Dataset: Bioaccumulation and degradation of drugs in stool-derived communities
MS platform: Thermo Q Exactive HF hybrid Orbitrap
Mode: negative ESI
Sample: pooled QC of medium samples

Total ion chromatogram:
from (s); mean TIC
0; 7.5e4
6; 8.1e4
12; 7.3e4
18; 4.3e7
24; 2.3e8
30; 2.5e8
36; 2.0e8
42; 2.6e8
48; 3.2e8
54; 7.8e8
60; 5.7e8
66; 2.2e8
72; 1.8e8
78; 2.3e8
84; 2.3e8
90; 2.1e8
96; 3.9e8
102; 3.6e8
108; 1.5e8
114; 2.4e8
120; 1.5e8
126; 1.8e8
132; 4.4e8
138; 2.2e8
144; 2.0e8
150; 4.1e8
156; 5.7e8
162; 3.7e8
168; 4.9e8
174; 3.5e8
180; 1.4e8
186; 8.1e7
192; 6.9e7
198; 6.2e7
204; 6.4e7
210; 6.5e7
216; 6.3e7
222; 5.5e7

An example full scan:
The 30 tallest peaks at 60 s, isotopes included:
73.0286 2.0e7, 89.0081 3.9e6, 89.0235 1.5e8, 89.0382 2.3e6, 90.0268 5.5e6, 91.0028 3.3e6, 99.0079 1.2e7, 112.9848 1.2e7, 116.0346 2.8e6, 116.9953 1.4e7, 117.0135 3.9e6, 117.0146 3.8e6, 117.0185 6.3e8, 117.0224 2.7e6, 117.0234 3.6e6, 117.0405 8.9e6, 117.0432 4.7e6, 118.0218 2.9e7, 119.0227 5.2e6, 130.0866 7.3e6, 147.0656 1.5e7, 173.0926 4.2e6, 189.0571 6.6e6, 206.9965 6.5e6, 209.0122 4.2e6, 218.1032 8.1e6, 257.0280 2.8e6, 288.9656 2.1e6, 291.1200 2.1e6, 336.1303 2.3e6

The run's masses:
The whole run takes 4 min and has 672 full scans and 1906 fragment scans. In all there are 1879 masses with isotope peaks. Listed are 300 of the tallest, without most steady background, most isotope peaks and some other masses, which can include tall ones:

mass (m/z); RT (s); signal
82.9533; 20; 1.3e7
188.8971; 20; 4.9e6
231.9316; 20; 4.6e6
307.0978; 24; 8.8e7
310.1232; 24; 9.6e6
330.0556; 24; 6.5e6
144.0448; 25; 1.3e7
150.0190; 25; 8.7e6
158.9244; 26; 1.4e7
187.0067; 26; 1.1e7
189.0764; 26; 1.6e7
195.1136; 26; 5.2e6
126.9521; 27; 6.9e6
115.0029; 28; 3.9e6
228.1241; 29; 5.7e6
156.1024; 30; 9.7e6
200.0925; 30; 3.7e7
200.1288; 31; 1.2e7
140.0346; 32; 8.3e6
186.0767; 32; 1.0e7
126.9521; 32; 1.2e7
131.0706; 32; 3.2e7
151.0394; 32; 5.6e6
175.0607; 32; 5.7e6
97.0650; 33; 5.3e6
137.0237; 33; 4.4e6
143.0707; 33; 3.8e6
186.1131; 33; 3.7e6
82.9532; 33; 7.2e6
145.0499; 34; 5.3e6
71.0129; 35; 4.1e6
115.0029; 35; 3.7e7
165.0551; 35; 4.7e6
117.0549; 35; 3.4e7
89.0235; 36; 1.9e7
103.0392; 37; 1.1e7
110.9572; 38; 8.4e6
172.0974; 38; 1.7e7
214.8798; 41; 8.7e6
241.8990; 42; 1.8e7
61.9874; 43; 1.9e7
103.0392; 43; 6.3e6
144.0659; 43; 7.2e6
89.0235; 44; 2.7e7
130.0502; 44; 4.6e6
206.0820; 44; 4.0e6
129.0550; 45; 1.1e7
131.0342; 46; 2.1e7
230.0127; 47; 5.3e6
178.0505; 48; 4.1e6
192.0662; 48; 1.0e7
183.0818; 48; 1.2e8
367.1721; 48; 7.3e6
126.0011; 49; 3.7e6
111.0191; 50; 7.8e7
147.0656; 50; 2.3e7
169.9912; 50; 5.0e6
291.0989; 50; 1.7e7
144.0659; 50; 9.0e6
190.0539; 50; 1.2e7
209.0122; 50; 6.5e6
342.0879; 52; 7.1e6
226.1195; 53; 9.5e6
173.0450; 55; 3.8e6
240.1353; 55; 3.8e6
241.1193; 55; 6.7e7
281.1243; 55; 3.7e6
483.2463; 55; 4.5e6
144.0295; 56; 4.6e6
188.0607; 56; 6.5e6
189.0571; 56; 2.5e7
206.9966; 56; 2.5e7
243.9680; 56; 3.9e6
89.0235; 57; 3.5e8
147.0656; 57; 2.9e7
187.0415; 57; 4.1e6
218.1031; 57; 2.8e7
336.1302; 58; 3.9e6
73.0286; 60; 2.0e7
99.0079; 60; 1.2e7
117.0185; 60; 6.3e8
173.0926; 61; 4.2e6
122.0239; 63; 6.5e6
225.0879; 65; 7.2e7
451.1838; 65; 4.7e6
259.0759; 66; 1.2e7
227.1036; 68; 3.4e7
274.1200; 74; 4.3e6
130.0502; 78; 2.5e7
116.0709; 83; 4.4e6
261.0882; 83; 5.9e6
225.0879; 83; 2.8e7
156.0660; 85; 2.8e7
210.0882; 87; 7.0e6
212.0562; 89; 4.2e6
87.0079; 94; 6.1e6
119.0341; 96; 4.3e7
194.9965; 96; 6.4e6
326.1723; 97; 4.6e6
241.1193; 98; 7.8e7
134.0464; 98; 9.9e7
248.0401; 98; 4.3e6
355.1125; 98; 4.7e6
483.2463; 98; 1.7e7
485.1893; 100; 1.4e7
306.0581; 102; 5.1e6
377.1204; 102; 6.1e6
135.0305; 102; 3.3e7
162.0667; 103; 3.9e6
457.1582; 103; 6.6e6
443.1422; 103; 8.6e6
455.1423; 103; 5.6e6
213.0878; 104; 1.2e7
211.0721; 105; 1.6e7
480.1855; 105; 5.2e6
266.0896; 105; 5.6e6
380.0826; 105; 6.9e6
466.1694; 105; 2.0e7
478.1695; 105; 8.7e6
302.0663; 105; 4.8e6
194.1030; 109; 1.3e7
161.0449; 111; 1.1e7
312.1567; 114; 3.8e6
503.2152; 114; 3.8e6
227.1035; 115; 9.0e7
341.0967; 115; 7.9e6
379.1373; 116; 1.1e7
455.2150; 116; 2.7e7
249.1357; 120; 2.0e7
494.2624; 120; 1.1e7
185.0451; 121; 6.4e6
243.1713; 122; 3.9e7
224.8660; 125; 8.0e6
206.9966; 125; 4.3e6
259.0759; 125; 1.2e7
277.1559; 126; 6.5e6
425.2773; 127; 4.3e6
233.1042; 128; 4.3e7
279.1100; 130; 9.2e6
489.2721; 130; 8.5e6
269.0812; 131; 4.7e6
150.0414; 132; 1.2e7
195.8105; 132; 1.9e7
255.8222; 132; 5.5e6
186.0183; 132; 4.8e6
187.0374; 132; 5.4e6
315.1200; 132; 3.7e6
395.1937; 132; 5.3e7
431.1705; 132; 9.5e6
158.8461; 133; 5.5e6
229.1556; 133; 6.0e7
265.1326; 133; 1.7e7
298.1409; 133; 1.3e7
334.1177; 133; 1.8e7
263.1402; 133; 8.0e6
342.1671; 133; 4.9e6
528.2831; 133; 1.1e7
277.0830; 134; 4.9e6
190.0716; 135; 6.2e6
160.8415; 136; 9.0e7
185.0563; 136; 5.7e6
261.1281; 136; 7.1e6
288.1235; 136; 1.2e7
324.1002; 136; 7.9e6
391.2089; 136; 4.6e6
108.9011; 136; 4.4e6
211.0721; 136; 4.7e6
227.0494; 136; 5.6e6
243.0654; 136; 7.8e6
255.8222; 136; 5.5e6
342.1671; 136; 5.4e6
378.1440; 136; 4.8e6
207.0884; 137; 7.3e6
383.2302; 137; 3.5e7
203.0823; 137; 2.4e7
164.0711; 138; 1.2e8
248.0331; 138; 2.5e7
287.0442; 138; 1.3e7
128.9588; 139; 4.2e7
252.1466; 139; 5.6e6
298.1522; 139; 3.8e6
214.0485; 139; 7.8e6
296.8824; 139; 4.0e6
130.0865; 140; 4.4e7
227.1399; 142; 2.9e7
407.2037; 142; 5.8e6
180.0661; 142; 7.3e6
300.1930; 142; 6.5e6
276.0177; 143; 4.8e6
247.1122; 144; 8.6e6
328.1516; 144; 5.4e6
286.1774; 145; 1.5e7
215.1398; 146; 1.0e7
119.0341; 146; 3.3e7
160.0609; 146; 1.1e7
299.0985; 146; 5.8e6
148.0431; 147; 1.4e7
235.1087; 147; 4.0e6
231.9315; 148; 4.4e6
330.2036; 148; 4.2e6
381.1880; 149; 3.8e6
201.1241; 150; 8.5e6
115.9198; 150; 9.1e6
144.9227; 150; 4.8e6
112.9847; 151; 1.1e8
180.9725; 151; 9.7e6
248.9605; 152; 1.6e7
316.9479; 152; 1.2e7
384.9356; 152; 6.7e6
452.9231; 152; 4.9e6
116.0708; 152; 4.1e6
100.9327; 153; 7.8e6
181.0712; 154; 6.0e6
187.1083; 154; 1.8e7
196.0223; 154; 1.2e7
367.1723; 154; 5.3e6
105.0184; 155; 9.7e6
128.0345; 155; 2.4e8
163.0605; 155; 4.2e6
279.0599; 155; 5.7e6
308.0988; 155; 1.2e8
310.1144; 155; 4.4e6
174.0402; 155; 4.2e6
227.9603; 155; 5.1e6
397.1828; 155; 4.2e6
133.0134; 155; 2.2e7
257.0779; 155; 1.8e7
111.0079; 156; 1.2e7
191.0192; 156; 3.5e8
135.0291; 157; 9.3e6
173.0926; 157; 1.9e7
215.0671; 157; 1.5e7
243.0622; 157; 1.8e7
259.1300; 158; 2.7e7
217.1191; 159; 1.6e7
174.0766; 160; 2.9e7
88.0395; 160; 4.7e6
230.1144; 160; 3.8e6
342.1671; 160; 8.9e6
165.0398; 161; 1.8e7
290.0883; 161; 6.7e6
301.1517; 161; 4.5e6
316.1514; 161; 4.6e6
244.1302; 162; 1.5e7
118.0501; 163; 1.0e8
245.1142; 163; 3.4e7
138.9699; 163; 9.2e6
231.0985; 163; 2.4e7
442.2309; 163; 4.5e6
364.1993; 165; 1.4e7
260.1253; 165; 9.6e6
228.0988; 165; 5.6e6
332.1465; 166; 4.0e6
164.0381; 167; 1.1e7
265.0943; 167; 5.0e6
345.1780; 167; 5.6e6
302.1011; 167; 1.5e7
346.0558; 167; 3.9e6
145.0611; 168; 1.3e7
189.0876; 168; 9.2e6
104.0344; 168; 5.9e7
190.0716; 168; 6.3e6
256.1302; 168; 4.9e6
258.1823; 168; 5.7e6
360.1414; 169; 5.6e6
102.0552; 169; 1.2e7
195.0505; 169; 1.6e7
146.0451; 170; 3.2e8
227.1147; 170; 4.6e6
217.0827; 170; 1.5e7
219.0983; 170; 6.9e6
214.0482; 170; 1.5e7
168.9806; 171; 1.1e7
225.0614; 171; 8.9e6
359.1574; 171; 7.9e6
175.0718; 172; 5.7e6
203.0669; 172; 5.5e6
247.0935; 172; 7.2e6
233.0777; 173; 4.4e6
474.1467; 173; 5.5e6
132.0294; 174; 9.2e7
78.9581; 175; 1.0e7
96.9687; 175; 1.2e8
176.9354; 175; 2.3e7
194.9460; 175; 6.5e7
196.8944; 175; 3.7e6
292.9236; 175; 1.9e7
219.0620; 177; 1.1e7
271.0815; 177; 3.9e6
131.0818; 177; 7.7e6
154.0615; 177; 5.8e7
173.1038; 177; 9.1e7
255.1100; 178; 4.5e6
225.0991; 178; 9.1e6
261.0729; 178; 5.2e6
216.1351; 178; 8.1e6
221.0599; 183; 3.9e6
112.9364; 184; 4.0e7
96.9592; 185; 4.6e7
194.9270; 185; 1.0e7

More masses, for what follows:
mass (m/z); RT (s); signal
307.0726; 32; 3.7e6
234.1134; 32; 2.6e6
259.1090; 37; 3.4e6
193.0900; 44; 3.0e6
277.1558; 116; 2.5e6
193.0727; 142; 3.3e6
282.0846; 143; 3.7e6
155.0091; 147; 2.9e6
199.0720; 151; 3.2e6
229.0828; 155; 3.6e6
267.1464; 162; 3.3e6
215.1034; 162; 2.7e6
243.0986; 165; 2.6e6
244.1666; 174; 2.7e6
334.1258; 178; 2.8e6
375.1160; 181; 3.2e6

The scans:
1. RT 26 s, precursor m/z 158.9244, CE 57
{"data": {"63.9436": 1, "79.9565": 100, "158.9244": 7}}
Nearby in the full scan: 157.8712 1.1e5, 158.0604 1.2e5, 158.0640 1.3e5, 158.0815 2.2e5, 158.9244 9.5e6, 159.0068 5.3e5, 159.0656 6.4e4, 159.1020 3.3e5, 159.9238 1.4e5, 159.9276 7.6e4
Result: Likely (sulfodisulfanyl)methane, CSSS(=O)(=O)O (CH4O3S3, [M-H]-). Estimated probability 0.78.
Structure candidates for CH4O3S3 [M-H]-, most likely first: (sulfodisulfanyl)methane, CSSS(=O)(=O)O, p=0.78; not listed, p=0.22

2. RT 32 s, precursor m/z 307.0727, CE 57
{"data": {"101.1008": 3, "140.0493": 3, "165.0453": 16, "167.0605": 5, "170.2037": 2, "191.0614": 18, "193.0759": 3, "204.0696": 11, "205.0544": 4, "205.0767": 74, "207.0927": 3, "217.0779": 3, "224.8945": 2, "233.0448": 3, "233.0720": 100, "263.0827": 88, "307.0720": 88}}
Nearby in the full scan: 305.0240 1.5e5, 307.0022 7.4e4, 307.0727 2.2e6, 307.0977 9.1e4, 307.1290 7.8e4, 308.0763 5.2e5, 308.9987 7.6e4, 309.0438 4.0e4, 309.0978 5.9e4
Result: Likely Flazin, O=C(O)c1cc2c([nH]c3ccccc32)c(-c2ccc(CO)o2)n1 (C17H12N2O4, [M-H]-). Estimated probability 0.75.
Structure candidates for C17H12N2O4 [M-H]-, most likely first: Flazin, O=C(O)c1cc2c([nH]c3ccccc32)c(-c2ccc(CO)o2)n1, p=0.75; not listed, p=0.25
Peak assignments: 307.0720 = C17H11N2O4- precursor; 263.0827 = C16H11N2O2- loss of CO2; 233.0720 = C15H9N2O- loss of C2H2O3; 205.0767 = C14H9N2-; 191.0614 = C13H7N2-; 167.0605 = C11H7N2-

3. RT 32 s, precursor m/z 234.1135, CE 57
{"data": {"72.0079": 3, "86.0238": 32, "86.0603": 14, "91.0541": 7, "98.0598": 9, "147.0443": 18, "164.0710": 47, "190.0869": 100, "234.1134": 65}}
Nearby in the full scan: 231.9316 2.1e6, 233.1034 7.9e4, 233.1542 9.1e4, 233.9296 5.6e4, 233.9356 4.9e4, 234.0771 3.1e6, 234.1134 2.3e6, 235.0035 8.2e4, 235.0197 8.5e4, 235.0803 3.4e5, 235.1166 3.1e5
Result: Likely Phe-C4:0, CCCC(=O)NC(Cc1ccccc1)C(=O)O (C13H17NO3, [M-H]-). Estimated probability 0.78. The spectrum may be mixed.
Structure candidates for C13H17NO3 [M-H]-, most likely first: Phe-C4:0, CCCC(=O)NC(Cc1ccccc1)C(=O)O, p=0.78; 2-(2-methylpropanoylamino)-3-phenylpropanoic acid, CC(C)C(=O)NC(Cc1ccccc1)C(=O)O, p=0.10; not listed, p=0.12
Peak assignments: 234.1134 = C13H16NO3- precursor; 190.0869 = C11H12NO2- loss of C2H4O; 164.0710 = C9H10NO2- from *NC(Cc1ccccc1)C(=O)O; 147.0443 = C9H7O2- from *C(Cc1ccccc1)C(=O)O; 98.0598 = C5H8NO-; 91.0541 = C7H7- from *Cc1ccccc1; 86.0603 = C4H8NO- from *NC(=O)CCC; 86.0238 = C3H4NO2-

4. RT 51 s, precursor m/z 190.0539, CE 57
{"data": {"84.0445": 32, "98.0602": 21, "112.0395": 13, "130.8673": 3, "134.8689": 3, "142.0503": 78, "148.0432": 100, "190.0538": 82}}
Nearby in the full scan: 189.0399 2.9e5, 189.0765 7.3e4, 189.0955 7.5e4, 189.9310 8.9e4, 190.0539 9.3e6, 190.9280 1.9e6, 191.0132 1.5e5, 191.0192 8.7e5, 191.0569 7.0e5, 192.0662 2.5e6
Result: [M-H]-, C7H13NO3S, CSCCC(N=C(C)O)C(=O)O, N-acetyl-dl-methionine [level 2].
Peak assignments: 190.0538 = C7H12NO3S- precursor; 148.0432 = C5H10NO2S- loss of C2H2O; 142.0503 = C6H8NO3- loss of CH4S; 112.0395 = C5H6NO2- loss of C2H6OS; 98.0602 = C5H8NO- loss of C2H4O2S; 84.0445 = C4H6NO-

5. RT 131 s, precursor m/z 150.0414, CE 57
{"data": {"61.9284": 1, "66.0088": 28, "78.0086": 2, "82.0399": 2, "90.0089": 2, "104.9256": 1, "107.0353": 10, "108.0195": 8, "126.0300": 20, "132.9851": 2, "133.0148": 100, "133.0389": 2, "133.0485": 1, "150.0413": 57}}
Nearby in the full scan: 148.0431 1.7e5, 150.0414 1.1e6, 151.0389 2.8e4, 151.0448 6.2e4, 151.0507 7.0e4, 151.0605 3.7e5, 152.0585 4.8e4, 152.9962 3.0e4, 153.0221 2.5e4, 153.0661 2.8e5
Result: guanine, C5H5N5O, [M-H]-, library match (level 2). SMILES N=c1nc(O)c2nc[nH]c2[nH]1.
Peak assignments: 150.0413 = C5H4N5O- precursor; 108.0195 = C4H2N3O- loss of CH2N2; 107.0353 = C4H3N4- loss of HNCO; 90.0089 = C4N3- loss of CH4N2O; 82.0399 = C3H4N3- loss of C2N2O; 78.0086 = C3N3- loss of C2H4N2O

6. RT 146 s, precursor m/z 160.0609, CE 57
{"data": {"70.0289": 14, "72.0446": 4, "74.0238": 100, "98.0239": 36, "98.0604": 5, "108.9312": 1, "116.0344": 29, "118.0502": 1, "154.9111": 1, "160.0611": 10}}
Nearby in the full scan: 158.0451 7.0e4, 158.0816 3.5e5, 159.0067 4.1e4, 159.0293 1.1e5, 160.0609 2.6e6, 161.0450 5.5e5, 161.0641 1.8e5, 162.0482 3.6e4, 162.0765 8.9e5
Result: C6H11NO4, [M-H]-, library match (level 2). SMILES CC(=O)NC(C(=O)O)C(C)O A positional isomer or stereoisomer could give the same spectrum.
Peak assignments: 160.0611 = C6H10NO4- precursor; 118.0502 = C4H8NO3- loss of C2H2O; 116.0344 = C4H6NO3- loss of C2H4O; 98.0239 = C4H4NO2- loss of C2H6O2; 74.0238 = C2H4NO2- glycinate; 72.0446 = C3H6NO- loss of C3H4O3; 70.0289 = C3H4NO- loss of C3H6O3

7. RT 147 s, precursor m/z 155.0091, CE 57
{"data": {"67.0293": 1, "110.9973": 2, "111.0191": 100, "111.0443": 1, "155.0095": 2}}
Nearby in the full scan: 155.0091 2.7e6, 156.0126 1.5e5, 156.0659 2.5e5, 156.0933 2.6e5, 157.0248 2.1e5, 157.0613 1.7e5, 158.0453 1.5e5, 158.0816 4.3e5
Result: [M-H]- of C5H4N2O4; best candidate, uncertain: Orotic acid, O=C(O)c1cc(O)nc(O)n1. Estimated probability 0.56. Likely class: Diazines.
Structure candidates for C5H4N2O4 [M-H]-, most likely first: Orotic acid, O=C(O)c1cc(O)nc(O)n1, p=0.56; not listed, p=0.44
Peak assignments: 155.0095 = C5H3N2O4- precursor; 111.0191 = C4H3N2O2- loss of CO2

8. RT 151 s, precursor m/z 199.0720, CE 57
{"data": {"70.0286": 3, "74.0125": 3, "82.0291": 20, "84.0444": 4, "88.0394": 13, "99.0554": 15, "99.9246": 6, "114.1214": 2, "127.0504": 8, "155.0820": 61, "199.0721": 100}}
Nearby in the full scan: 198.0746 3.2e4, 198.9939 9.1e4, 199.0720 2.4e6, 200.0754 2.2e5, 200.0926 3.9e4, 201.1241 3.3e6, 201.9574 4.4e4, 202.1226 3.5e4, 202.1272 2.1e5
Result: [M-H]- of C8H12N2O4; probably 2-[[(2S)-5-oxopyrrolidine-2-carbonyl]amino]propanoic acid, CC(NC(=O)C1CCC(=O)N1)C(=O)O or a near isomer. Estimated probability 0.73. Likely class: Carboxylic acids and derivatives.
Peak assignments: 199.0721 = C8H11N2O4- precursor; 155.0820 = C7H11N2O2- loss of CO2; 127.0504 = C5H7N2O2- loss of C3H4O2; 99.0554 = C4H7N2O-; 88.0394 = C3H6NO2-; 84.0444 = C4H6NO-; 82.0291 = C4H4NO-; 70.0286 = C3H4NO-

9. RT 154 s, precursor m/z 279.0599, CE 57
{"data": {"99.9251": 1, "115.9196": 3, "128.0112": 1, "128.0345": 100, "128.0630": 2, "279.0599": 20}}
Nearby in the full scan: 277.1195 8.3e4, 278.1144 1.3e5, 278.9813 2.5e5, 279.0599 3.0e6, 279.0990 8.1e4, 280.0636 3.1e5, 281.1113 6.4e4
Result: [M+Na-2H]- of C10H14N2O6; a weak lead is PyroGlu-Glu, O=C(O)CCC(NC(=O)C1CCC(=O)N1)C(=O)O or something close to it. Another ion of the same compound would help confirm this. Estimated probability 0.65.
Peak assignments: 279.0599 = C10H12N2NaO6- precursor; 128.0345 = C5H6NO3-

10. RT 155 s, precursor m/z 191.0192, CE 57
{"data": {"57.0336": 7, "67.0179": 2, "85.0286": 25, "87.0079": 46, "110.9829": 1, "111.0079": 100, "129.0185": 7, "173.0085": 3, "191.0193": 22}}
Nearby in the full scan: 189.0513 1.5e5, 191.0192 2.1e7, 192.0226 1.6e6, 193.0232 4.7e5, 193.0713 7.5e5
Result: [M-H]- of Citric acid (C6H8O7); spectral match. O=C(O)CC(O)(CC(=O)O)C(=O)O.
Peak assignments: 191.0193 = C6H7O7- precursor; 173.0085 = C6H5O6- loss of H2O; 129.0185 = C5H5O4- loss of CH2O3; 111.0079 = C5H3O3- loss of CH4O4; 87.0079 = C3H3O3-; 85.0286 = C4H5O2-; 57.0336 = C3H5O-

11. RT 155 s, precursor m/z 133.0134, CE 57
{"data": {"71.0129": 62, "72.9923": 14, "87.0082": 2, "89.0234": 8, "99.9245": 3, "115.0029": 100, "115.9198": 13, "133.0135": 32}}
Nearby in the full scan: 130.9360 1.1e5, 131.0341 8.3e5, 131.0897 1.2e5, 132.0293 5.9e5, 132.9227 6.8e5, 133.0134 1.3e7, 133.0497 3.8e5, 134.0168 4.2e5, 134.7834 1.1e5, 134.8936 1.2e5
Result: [M-H]-, C4H6O5, O=C(O)CC(O)C(=O)O, Malic acid [level 2] Isomers are not excluded.
Peak assignments: 133.0135 = C4H5O5- precursor; 115.0029 = C4H3O4- loss of H2O; 89.0234 = C3H5O3- loss of CO2; 87.0082 = C3H3O3- loss of CH2O2; 72.9923 = C2HO3- loss of C2H4O2; 71.0129 = C3H3O2- loss of CH2O3

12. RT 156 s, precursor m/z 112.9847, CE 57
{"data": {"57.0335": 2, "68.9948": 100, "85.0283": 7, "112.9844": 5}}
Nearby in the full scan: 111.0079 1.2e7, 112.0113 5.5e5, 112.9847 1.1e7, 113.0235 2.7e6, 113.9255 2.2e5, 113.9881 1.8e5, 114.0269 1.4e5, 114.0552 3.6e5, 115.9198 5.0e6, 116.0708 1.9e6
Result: Likely Trifluoroacetic acid, O=C(O)C(F)(F)F (C2HF3O2, [M-H]-). Estimated probability 0.82.
Structure candidates for C2HF3O2 [M-H]-, most likely first: Trifluoroacetic acid, O=C(O)C(F)(F)F, p=0.82; not listed, p=0.18
Peak assignments: 112.9844 = C2F3O2- precursor; 68.9948 = CF3- loss of CO2

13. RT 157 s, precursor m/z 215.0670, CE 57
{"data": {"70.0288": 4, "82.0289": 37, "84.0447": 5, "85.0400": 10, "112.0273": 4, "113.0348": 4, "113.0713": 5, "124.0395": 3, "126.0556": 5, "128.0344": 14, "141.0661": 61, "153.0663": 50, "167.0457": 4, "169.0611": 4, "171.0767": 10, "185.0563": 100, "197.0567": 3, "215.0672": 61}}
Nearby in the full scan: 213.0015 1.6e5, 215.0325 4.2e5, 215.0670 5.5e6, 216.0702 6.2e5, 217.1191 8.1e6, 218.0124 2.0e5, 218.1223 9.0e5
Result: [M-H]- of C8H12N2O5; probably O=C1CCC(C(=O)NC(CO)C(=O)O)N1 or a near isomer. Estimated probability 0.72.
Peak assignments: 215.0672 = C8H11N2O5- precursor; 185.0563 = C7H9N2O4- loss of CH2O; 171.0767 = C7H11N2O3- loss of CO2; 167.0457 = C7H7N2O3- loss of CH4O2; 153.0663 = C7H9N2O2- loss of CH2O3; 141.0661 = C6H9N2O2- loss of C2H2O3; 128.0344 = C5H6NO3- loss of C3H5NO2; 126.0556 = C6H8NO2- loss of C2H3NO3; 113.0713 = C5H9N2O-; 113.0348 = C4H5N2O2-; 85.0400 = C3H5N2O-; 84.0447 = C4H6NO-; 82.0289 = C4H4NO-; 70.0288 = C3H4NO-

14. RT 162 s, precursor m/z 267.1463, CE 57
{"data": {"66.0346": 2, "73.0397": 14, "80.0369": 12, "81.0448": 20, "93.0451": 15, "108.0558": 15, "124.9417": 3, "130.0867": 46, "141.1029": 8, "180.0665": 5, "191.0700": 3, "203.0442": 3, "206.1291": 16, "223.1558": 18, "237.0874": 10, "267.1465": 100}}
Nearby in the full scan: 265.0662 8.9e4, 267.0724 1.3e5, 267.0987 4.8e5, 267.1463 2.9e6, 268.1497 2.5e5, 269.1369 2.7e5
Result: [M-H]- of C12H20N4O3; a weak lead is Histidinyl-Leucine, CC(C)CC(NC(=O)C(N)Cc1c[nH]cn1)C(=O)O or something close to it. Estimated probability 0.58.
Structure candidates for C12H20N4O3 [M-H]-, most likely first: Histidinyl-Leucine, CC(C)CC(NC(=O)C(N)Cc1c[nH]cn1)C(=O)O, p=0.26; Histidinyl-Isoleucine, CCC(C)C(NC(=O)C(N)Cc1c[nH]cn1)C(=O)O, p=0.16; not listed, p=0.58
Peak assignments: 267.1465 = C12H19N4O3- precursor; 223.1558 = C11H19N4O- loss of CO2; 206.1291 = C11H16N3O- loss of CH3NO2; 180.0665 = C9H10NO3- loss of C3H9N3; 141.1029 = C7H13N2O-; 130.0867 = C6H12NO2-; 108.0558 = C5H6N3-; 93.0451 = C5H5N2-; 81.0448 = C4H5N2-; 80.0369 = C4H4N2-•; 73.0397 = C2H5N2O-; 66.0346 = C4H4N-

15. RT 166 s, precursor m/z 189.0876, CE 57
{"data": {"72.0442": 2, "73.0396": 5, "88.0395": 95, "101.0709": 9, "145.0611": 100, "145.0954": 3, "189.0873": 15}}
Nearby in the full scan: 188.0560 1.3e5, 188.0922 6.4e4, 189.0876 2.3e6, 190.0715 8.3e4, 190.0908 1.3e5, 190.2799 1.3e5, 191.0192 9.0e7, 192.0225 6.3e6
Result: [M-H]- of C7H14N2O4; a weak lead is H-thr-ala-oh, CC(NC(=O)C(N)C(C)O)C(=O)O or something close to it. Estimated probability 0.57. Likely class: Carboxylic acids and derivatives.
Peak assignments: 189.0873 = C7H13N2O4- precursor; 145.0611 = C5H9N2O3- loss of C2H4O; 101.0709 = C4H9N2O- loss of C3H4O3; 88.0395 = C3H6NO2-; 73.0396 = C2H5N2O-

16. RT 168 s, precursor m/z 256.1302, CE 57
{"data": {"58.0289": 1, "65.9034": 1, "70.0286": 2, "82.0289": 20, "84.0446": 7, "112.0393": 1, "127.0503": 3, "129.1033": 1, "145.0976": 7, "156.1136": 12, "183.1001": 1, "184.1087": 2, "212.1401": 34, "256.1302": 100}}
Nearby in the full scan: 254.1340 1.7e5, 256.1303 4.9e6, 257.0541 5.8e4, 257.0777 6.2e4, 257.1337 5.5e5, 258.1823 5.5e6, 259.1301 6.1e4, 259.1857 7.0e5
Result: [M-H]- of C11H19N3O4; a weak lead is PyroGlu-Lys, NCCCCC(NC(=O)C1CCC(=O)N1)C(=O)O or something close to it. Estimated probability 0.70. Likely class: Carboxylic acids and derivatives.
Peak assignments: 256.1302 = C11H18N3O4- precursor; 212.1401 = C10H18N3O2- loss of CO2; 184.1087 = C8H14N3O2- loss of C3H4O2; 156.1136 = C7H14N3O-; 145.0976 = C6H13N2O2-; 129.1033 = C6H13N2O-; 127.0503 = C5H7N2O2-; 84.0446 = C4H6NO-; 82.0289 = C4H4NO-; 70.0286 = C3H4NO-

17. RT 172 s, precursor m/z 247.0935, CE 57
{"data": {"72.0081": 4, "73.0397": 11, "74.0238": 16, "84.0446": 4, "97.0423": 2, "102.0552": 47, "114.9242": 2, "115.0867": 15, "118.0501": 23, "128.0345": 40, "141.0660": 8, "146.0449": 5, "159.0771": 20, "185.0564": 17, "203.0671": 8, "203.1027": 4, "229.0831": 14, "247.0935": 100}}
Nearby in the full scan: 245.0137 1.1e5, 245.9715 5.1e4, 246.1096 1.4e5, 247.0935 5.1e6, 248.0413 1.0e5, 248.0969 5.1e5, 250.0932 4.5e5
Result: [M-H]- of C9H16N2O6; a weak lead is Thr-Glu, CC(O)C(N)C(=O)NC(CCC(=O)O)C(=O)O or something close to it. Estimated probability 0.66.
Peak assignments: 247.0935 = C9H15N2O6- precursor; 229.0831 = C9H13N2O5- loss of H2O; 203.1027 = C8H15N2O4- loss of CO2; 203.0671 = C7H11N2O5- loss of C2H4O; 185.0564 = C7H9N2O4- loss of C2H6O2; 159.0771 = C6H11N2O3- loss of C3H4O3; 146.0449 = C5H8NO4-; 141.0660 = C6H9N2O2-; 128.0345 = C5H6NO3-; 118.0501 = C4H8NO3-; 115.0867 = C5H11N2O-; 102.0552 = C4H8NO2-; 84.0446 = C4H6NO-; 74.0238 = C2H4NO2-; 73.0397 = C2H5N2O-; 72.0081 = C2H2NO2-

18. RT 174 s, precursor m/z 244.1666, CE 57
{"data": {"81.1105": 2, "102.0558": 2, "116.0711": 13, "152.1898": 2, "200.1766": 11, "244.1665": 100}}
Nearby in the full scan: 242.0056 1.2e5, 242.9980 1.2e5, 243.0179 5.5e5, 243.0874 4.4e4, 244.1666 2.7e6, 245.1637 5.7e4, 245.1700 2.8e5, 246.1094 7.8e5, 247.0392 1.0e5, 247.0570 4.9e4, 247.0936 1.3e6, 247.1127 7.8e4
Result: [M-H]- of C11H23N3O3; a weak lead is Lysylvaline, CC(C)C(NC(=O)C(N)CCCCN)C(=O)O or something close to it. Estimated probability 0.51.
Peak assignments: 244.1665 = C11H22N3O3- precursor; 200.1766 = C10H22N3O- loss of CO2; 116.0711 = C5H10NO2-; 102.0558 = C4H8NO2-

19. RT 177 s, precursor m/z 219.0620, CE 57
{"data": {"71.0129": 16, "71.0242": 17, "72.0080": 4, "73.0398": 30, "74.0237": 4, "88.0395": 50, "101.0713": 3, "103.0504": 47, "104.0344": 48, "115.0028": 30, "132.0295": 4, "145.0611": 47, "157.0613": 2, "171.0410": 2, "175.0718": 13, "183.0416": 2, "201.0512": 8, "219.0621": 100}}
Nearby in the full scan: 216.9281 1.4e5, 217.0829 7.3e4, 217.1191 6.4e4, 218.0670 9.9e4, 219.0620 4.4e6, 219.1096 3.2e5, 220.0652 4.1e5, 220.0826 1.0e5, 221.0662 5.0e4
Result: [M-H]- of C7H12N2O6; a weak lead is H-ser-asp-oh, NC(CO)C(=O)NC(CC(=O)O)C(=O)O or something close to it. Estimated probability 0.63.
Peak assignments: 219.0621 = C7H11N2O6- precursor; 201.0512 = C7H9N2O5- loss of H2O; 175.0718 = C6H11N2O4- loss of CO2; 157.0613 = C6H9N2O3- loss of CH2O3; 145.0611 = C5H9N2O3- loss of C2H2O3; 132.0295 = C4H6NO4- loss of C3H5NO2; 115.0028 = C4H3O4-; 104.0344 = C3H6NO3-; 103.0504 = C3H7N2O2-; 101.0713 = C4H9N2O-; 88.0395 = C3H6NO2-; 74.0237 = C2H4NO2-; 73.0398 = C2H5N2O-; 72.0080 = C2H2NO2-; 71.0242 = C2H3N2O-; 71.0129 = C3H3O2-

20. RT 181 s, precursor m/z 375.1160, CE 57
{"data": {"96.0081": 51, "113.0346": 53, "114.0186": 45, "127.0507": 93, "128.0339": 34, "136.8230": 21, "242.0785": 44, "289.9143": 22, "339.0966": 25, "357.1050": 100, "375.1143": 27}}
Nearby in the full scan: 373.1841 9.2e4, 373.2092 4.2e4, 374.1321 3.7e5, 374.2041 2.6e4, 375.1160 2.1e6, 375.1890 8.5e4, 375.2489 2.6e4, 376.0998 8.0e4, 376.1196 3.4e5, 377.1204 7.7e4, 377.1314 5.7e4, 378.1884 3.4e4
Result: [M-H]- of C13H20N4O9; probably Asp-Glu-Asn, NC(=O)CC(NC(=O)C(CCC(=O)O)NC(=O)C(N)CC(=O)O)C(=O)O or a near isomer. Estimated probability 0.73.
Peak assignments: 375.1143 = C13H19N4O9- precursor; 357.1050 = C13H17N4O8- loss of H2O; 128.0339 = C5H6NO3-; 127.0507 = C5H7N2O2-; 114.0186 = C4H4NO3-; 113.0346 = C4H5N2O2-; 96.0081 = C4H2NO2-

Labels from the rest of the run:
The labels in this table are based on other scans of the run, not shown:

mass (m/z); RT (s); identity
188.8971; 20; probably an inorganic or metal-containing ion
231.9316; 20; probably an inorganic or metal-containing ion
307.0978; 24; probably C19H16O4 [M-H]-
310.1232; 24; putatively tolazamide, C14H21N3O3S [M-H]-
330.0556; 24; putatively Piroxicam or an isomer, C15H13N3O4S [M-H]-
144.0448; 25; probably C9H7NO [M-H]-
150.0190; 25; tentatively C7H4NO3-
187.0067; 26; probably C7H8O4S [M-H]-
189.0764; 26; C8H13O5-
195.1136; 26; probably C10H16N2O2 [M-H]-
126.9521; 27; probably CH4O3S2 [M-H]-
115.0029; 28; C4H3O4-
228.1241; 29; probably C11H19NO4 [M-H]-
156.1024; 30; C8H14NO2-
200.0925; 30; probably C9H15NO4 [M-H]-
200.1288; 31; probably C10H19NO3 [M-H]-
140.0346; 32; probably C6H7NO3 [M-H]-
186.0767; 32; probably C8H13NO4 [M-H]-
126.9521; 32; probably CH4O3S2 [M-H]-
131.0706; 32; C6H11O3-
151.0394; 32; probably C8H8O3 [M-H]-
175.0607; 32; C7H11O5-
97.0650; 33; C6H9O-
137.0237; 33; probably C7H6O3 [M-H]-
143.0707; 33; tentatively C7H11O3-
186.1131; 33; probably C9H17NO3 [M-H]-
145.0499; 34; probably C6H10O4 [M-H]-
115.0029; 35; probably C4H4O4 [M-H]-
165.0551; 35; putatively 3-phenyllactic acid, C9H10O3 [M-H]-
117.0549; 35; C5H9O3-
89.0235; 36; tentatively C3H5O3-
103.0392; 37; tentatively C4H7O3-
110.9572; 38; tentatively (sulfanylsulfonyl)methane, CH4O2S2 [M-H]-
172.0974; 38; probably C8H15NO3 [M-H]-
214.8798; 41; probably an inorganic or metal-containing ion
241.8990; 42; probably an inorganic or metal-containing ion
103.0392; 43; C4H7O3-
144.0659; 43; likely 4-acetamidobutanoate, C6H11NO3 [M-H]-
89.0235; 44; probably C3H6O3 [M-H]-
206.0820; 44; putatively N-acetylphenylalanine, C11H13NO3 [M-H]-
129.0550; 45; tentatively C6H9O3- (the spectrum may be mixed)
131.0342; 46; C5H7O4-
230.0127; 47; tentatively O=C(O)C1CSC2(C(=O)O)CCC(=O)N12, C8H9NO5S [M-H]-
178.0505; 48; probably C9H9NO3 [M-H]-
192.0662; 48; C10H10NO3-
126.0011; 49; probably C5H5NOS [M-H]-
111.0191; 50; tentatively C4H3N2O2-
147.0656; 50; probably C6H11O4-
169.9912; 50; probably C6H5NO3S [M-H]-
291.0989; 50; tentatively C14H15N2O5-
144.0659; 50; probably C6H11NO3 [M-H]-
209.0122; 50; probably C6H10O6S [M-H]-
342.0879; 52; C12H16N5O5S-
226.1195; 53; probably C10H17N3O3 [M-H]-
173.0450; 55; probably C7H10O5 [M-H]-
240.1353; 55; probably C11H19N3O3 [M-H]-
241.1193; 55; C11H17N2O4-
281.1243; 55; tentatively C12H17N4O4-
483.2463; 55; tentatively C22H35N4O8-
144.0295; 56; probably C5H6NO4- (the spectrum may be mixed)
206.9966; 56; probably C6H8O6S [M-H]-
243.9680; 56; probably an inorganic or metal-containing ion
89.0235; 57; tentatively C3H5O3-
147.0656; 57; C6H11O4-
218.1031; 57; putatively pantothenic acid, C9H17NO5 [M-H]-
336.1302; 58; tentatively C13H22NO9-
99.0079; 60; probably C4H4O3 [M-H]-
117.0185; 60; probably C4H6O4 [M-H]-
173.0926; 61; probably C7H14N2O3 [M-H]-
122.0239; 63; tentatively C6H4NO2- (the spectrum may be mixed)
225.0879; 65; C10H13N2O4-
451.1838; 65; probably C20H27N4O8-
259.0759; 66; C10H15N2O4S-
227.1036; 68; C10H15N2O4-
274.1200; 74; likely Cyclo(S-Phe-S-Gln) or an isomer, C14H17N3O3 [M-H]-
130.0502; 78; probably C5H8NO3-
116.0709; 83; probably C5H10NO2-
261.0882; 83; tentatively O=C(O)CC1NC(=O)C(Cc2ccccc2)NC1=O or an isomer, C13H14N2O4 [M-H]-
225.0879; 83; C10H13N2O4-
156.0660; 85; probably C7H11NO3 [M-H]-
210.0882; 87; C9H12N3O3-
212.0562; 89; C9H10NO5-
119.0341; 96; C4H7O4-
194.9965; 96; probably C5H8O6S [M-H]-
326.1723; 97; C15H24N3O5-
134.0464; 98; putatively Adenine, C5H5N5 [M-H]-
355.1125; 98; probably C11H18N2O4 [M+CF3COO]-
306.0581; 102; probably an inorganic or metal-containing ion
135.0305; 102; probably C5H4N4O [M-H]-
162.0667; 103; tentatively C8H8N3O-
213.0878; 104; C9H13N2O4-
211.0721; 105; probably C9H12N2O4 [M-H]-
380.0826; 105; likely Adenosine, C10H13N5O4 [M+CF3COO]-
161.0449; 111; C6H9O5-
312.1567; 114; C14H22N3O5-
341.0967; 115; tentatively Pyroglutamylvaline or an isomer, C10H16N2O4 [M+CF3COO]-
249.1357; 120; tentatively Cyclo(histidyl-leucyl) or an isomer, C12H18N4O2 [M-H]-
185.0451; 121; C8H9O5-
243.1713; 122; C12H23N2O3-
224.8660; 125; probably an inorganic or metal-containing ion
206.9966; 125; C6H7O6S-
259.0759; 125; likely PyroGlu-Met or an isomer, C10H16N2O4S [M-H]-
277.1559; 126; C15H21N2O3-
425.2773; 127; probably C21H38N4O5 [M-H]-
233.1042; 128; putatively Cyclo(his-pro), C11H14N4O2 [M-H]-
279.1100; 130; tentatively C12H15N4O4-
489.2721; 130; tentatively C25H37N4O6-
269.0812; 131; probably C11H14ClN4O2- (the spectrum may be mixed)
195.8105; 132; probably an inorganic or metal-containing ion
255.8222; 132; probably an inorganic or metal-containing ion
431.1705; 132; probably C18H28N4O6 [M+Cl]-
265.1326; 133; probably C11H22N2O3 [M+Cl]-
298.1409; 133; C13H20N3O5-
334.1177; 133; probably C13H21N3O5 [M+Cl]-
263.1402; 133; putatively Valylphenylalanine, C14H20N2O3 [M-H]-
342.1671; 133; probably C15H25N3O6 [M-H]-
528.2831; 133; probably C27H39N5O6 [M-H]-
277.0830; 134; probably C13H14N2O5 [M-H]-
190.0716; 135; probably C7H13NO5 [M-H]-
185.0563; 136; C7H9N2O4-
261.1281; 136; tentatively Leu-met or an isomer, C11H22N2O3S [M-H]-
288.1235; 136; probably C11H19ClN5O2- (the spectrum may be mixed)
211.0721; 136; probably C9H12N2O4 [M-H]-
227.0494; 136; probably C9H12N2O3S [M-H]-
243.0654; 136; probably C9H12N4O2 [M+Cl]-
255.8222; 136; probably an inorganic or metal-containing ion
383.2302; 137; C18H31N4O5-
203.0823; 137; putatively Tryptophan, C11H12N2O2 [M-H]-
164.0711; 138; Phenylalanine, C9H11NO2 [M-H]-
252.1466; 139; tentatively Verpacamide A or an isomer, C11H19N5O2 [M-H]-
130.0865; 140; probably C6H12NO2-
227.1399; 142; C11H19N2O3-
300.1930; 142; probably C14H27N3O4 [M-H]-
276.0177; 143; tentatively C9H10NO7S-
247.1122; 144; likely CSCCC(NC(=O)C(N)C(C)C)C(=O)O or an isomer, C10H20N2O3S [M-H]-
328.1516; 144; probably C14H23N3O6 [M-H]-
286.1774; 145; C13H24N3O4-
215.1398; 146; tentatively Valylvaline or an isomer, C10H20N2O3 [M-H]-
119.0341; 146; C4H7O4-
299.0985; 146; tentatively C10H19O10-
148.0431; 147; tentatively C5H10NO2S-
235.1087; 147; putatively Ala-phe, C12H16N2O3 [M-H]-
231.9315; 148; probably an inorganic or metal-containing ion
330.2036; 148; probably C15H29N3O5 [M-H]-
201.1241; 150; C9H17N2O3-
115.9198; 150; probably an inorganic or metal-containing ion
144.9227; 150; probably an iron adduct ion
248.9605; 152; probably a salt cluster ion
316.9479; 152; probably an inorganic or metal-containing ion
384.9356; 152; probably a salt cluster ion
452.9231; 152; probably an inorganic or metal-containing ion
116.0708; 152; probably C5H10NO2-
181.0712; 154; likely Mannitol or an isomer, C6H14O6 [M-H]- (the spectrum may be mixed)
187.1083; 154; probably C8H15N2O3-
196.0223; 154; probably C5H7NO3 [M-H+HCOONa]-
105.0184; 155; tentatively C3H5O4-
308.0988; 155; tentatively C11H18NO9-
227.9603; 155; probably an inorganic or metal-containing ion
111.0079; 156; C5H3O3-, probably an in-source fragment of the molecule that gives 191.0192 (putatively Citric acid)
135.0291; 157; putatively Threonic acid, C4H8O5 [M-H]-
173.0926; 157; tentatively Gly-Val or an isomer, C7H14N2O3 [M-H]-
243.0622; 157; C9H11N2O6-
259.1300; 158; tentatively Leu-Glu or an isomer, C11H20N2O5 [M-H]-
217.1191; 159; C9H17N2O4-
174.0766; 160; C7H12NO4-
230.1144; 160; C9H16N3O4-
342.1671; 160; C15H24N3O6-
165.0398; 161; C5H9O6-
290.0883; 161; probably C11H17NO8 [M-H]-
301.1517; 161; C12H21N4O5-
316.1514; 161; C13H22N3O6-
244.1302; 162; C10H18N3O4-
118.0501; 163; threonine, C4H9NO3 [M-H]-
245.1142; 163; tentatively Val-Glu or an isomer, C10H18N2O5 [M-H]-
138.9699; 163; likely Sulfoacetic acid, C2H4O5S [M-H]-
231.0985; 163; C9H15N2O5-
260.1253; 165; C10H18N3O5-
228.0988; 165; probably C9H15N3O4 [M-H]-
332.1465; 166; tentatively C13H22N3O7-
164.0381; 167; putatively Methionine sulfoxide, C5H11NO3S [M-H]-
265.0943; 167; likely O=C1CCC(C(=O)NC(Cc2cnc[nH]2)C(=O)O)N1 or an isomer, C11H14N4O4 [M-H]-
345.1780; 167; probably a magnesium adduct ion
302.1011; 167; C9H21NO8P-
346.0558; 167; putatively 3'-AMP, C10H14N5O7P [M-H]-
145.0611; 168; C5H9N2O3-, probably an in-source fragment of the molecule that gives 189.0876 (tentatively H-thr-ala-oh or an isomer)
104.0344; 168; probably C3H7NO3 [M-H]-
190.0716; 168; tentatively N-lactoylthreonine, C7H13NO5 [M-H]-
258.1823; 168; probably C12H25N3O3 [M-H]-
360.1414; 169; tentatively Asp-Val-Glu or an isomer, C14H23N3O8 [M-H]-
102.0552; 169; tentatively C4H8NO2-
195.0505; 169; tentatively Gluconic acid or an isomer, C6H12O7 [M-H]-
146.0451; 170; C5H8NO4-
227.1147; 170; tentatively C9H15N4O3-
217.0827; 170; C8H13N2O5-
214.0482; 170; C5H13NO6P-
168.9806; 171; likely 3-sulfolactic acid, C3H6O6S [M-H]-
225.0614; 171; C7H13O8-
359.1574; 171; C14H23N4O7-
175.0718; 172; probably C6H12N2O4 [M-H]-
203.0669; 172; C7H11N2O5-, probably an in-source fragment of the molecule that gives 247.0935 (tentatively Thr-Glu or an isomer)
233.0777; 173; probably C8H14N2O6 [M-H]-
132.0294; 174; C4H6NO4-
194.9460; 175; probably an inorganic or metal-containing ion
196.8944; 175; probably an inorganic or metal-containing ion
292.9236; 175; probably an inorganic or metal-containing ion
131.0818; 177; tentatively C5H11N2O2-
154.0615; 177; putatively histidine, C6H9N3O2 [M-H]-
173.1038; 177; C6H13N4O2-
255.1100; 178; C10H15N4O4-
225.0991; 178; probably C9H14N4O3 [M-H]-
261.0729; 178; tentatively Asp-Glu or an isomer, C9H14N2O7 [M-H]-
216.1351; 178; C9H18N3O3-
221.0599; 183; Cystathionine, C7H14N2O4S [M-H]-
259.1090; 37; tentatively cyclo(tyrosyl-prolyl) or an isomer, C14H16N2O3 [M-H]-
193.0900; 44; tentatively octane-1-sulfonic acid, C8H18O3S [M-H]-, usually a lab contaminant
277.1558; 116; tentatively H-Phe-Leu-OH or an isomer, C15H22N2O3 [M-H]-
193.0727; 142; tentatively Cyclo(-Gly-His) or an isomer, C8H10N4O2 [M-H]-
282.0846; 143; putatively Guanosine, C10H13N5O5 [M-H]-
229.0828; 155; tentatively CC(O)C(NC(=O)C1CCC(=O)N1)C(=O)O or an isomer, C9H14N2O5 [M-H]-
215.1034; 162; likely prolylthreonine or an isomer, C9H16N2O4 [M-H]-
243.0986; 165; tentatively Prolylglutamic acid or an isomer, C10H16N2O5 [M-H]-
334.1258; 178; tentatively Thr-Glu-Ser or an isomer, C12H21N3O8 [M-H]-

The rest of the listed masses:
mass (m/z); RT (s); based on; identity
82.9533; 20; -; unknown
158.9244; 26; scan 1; likely (sulfodisulfanyl)methane, CH4O3S3 [M-H]-
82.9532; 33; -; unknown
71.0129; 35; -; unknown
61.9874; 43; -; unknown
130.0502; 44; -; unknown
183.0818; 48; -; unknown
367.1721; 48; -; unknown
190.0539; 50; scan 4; putatively N-acetyl-dl-methionine, C7H13NO3S [M-H]-
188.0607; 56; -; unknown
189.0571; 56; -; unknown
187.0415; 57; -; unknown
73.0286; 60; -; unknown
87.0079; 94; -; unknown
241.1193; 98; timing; probably [M-H]- of the molecule that gives 355.1125 (C11H18N2O4)
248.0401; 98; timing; probably [M+CF3COO]- of the molecule that gives 134.0464 (putatively Adenine)
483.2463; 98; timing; probably [2M-H]- of the molecule that gives 355.1125 (C11H18N2O4)
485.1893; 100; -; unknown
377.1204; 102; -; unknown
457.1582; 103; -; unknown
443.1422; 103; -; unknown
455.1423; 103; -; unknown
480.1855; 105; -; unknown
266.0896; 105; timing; probably [M-H]- of the molecule that gives 380.0826 (likely Adenosine)
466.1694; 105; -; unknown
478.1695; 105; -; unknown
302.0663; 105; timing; probably [M+Cl]- of the molecule that gives 380.0826 (likely Adenosine)
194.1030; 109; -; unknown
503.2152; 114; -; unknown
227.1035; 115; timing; probably [M-H]- of the molecule that gives 341.0967 (tentatively Pyroglutamylvaline or an isomer)
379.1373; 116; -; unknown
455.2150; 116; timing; probably [2M-H]- of the molecule that gives 341.0967 (tentatively Pyroglutamylvaline or an isomer)
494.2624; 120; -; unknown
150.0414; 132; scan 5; putatively guanine, C5H5N5O [M-H]-
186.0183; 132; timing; probably [M+Cl]- of the molecule that gives 150.0414 (putatively guanine)
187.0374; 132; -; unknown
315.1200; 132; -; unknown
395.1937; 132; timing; probably [M-H]- of the molecule that gives 431.1705 (C18H28N4O6)
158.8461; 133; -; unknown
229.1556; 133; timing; probably [M-H]- of the molecule that gives 265.1326 (C11H22N2O3)
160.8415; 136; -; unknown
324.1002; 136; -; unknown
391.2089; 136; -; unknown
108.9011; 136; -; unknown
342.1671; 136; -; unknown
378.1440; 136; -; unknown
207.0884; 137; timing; probably [M-H]- of the molecule that gives 243.0654 (C9H12N4O2)
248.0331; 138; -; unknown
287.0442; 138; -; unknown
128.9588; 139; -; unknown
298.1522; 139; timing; probably [M+HCOO]- of the molecule that gives 252.1466 (tentatively Verpacamide A or an isomer)
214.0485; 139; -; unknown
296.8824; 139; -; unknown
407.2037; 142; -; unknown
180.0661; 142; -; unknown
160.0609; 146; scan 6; putatively CC(=O)NC(C(=O)O)C(C)O, C6H11NO4 [M-H]-
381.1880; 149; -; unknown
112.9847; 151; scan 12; likely Trifluoroacetic acid, C2HF3O2 [M-H]-, usually a lab contaminant
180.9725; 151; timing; probably [M-H+HCOONa]- of the molecule that gives 112.9847 (likely Trifluoroacetic acid), usually a lab contaminant
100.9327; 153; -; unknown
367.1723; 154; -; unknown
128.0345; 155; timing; probably [M-H]- of the molecule that gives 196.0223 (C5H7NO3)
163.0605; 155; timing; probably [M-H-H2O]- of the molecule that gives 181.0712 (likely Mannitol or an isomer)
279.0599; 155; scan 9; tentatively PyroGlu-Glu or an isomer, C10H14N2O6 [M+Na-2H]-
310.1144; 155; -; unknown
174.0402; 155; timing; probably [M+HCOO]- of the molecule that gives 196.0223 (C5H7NO3)
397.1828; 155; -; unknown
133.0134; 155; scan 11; putatively Malic acid, C4H6O5 [M-H]-
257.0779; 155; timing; probably [M-H]- of the molecule that gives 279.0599 (tentatively PyroGlu-Glu or an isomer)
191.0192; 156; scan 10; putatively Citric acid, C6H8O7 [M-H]-
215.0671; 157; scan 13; likely O=C1CCC(C(=O)NC(CO)C(=O)O)N1 or an isomer, C8H12N2O5 [M-H]-
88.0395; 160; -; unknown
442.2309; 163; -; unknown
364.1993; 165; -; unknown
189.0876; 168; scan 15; tentatively H-thr-ala-oh or an isomer, C7H14N2O4 [M-H]-
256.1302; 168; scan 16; tentatively PyroGlu-Lys or an isomer, C11H19N3O4 [M-H]-
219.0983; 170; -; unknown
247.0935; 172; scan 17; tentatively Thr-Glu or an isomer, C9H16N2O6 [M-H]-
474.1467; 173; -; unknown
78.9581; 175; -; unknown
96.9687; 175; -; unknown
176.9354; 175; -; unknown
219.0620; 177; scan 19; tentatively H-ser-asp-oh or an isomer, C7H12N2O6 [M-H]-
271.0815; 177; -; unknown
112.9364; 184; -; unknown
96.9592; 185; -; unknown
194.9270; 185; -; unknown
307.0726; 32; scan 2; likely Flazin, C17H12N2O4 [M-H]-
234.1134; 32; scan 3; likely Phe-C4:0, C13H17NO3 [M-H]- (the spectrum may be mixed)
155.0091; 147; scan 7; tentatively Orotic acid, C5H4N2O4 [M-H]-
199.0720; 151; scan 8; likely 2-[[(2S)-5-oxopyrrolidine-2-carbonyl]amino]propanoic acid or an isomer, C8H12N2O4 [M-H]-
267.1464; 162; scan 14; tentatively Histidinyl-Leucine or an isomer, C12H20N4O3 [M-H]-
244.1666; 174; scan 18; tentatively Lysylvaline or an isomer, C11H23N3O3 [M-H]-
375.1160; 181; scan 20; likely Asp-Glu-Asn or an isomer, C13H20N4O9 [M-H]-

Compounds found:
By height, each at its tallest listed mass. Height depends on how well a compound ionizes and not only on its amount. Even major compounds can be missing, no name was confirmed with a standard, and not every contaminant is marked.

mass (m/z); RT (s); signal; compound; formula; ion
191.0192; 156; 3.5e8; putatively Citric acid; C6H8O7; [M-H]-
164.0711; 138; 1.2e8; Phenylalanine; C9H11NO2; [M-H]-
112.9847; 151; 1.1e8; likely Trifluoroacetic acid, usually a lab contaminant; C2HF3O2; [M-H]-
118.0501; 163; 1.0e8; threonine; C4H9NO3; [M-H]-
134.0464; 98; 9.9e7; putatively Adenine; C5H5N5; [M-H]-
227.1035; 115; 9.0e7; tentatively Pyroglutamylvaline or an isomer; C10H16N2O4; probably [M-H]-
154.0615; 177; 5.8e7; putatively histidine; C6H9N3O2; [M-H]-
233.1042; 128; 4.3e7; putatively Cyclo(his-pro); C11H14N4O2; [M-H]-
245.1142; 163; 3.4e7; tentatively Val-Glu or an isomer; C10H18N2O5; [M-H]-
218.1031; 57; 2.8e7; putatively pantothenic acid; C9H17NO5; [M-H]-
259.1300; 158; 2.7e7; tentatively Leu-Glu or an isomer; C11H20N2O5; [M-H]-
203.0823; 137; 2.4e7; putatively Tryptophan; C11H12N2O2; [M-H]-
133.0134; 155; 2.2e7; putatively Malic acid; C4H6O5; [M-H]-
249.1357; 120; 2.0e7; tentatively Cyclo(histidyl-leucyl) or an isomer; C12H18N4O2; [M-H]-
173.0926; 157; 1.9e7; tentatively Gly-Val or an isomer; C7H14N2O3; [M-H]-
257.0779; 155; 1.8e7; tentatively PyroGlu-Glu or an isomer; C10H14N2O6; probably [M-H]-
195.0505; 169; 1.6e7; tentatively Gluconic acid or an isomer; C6H12O7; [M-H]-
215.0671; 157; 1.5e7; likely O=C1CCC(C(=O)NC(CO)C(=O)O)N1 or an isomer; C8H12N2O5; [M-H]-
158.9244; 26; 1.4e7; likely (sulfodisulfanyl)methane; CH4O3S3; [M-H]-
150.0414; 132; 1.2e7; putatively guanine; C5H5N5O; [M-H]-
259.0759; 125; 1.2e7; likely PyroGlu-Met or an isomer; C10H16N2O4S; [M-H]-
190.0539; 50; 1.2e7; putatively N-acetyl-dl-methionine; C7H13NO3S; [M-H]-
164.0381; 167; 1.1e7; putatively Methionine sulfoxide; C5H11NO3S; [M-H]-
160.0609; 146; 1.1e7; putatively CC(=O)NC(C(=O)O)C(C)O; C6H11NO4; [M-H]-
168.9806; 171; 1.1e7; likely 3-sulfolactic acid; C3H6O6S; [M-H]-
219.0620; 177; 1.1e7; tentatively H-ser-asp-oh or an isomer; C7H12N2O6; [M-H]-
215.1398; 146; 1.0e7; tentatively Valylvaline or an isomer; C10H20N2O3; [M-H]-
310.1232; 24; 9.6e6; putatively tolazamide; C14H21N3O3S; [M-H]-
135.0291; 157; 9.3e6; putatively Threonic acid; C4H8O5; [M-H]-
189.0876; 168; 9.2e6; tentatively H-thr-ala-oh or an isomer; C7H14N2O4; [M-H]-
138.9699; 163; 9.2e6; likely Sulfoacetic acid; C2H4O5S; [M-H]-
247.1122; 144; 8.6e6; likely CSCCC(NC(=O)C(N)C(C)C)C(=O)O or an isomer; C10H20N2O3S; [M-H]-
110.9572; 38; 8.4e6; tentatively (sulfanylsulfonyl)methane; CH4O2S2; [M-H]-
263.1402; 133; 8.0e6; putatively Valylphenylalanine; C14H20N2O3; [M-H]-
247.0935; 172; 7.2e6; tentatively Thr-Glu or an isomer; C9H16N2O6; [M-H]-
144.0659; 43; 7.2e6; likely 4-acetamidobutanoate; C6H11NO3; [M-H]-
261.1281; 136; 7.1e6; tentatively Leu-met or an isomer; C11H22N2O3S; [M-H]-
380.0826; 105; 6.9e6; likely Adenosine; C10H13N5O4; [M+CF3COO]-
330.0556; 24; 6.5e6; putatively Piroxicam or an isomer; C15H13N3O4S; [M-H]-
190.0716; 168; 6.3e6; tentatively N-lactoylthreonine; C7H13NO5; [M-H]-
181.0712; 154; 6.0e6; likely Mannitol or an isomer (the spectrum may be mixed); C6H14O6; [M-H]-
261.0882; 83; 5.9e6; tentatively O=C(O)CC1NC(=O)C(Cc2ccccc2)NC1=O or an isomer; C13H14N2O4; [M-H]-
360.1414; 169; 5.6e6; tentatively Asp-Val-Glu or an isomer; C14H23N3O8; [M-H]-
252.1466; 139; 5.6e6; tentatively Verpacamide A or an isomer; C11H19N5O2; [M-H]-
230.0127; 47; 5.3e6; tentatively O=C(O)C1CSC2(C(=O)O)CCC(=O)N12; C8H9NO5S; [M-H]-
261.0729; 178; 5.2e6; tentatively Asp-Glu or an isomer; C9H14N2O7; [M-H]-
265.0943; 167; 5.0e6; likely O=C1CCC(C(=O)NC(Cc2cnc[nH]2)C(=O)O)N1 or an isomer; C11H14N4O4; [M-H]-
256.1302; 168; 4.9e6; tentatively PyroGlu-Lys or an isomer; C11H19N3O4; [M-H]-
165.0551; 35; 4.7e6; putatively 3-phenyllactic acid; C9H10O3; [M-H]-
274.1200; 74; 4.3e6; likely Cyclo(S-Phe-S-Gln) or an isomer; C14H17N3O3; [M-H]-
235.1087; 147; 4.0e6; putatively Ala-phe; C12H16N2O3; [M-H]-
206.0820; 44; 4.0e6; putatively N-acetylphenylalanine; C11H13NO3; [M-H]-
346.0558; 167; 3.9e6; putatively 3'-AMP; C10H14N5O7P; [M-H]-
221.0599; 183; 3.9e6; Cystathionine; C7H14N2O4S; [M-H]-
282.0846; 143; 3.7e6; putatively Guanosine; C10H13N5O5; [M-H]-
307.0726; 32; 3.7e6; likely Flazin; C17H12N2O4; [M-H]-
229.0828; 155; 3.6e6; tentatively CC(O)C(NC(=O)C1CCC(=O)N1)C(=O)O or an isomer; C9H14N2O5; [M-H]-
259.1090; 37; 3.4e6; tentatively cyclo(tyrosyl-prolyl) or an isomer; C14H16N2O3; [M-H]-
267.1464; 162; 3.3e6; tentatively Histidinyl-Leucine or an isomer; C12H20N4O3; [M-H]-
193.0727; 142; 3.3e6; tentatively Cyclo(-Gly-His) or an isomer; C8H10N4O2; [M-H]-
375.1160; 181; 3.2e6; likely Asp-Glu-Asn or an isomer; C13H20N4O9; [M-H]-
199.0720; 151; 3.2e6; likely 2-[[(2S)-5-oxopyrrolidine-2-carbonyl]amino]propanoic acid or an isomer; C8H12N2O4; [M-H]-
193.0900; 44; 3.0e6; tentatively octane-1-sulfonic acid, usually a lab contaminant; C8H18O3S; [M-H]-
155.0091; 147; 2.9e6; tentatively Orotic acid; C5H4N2O4; [M-H]-
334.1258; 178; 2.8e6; tentatively Thr-Glu-Ser or an isomer; C12H21N3O8; [M-H]-
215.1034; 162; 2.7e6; likely prolylthreonine or an isomer; C9H16N2O4; [M-H]-
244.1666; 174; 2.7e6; tentatively Lysylvaline or an isomer; C11H23N3O3; [M-H]-
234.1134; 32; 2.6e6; likely Phe-C4:0 (the spectrum may be mixed); C13H17NO3; [M-H]-
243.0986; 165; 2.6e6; tentatively Prolylglutamic acid or an isomer; C10H16N2O5; [M-H]-
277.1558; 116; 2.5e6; tentatively H-Phe-Leu-OH or an isomer; C15H22N2O3; [M-H]-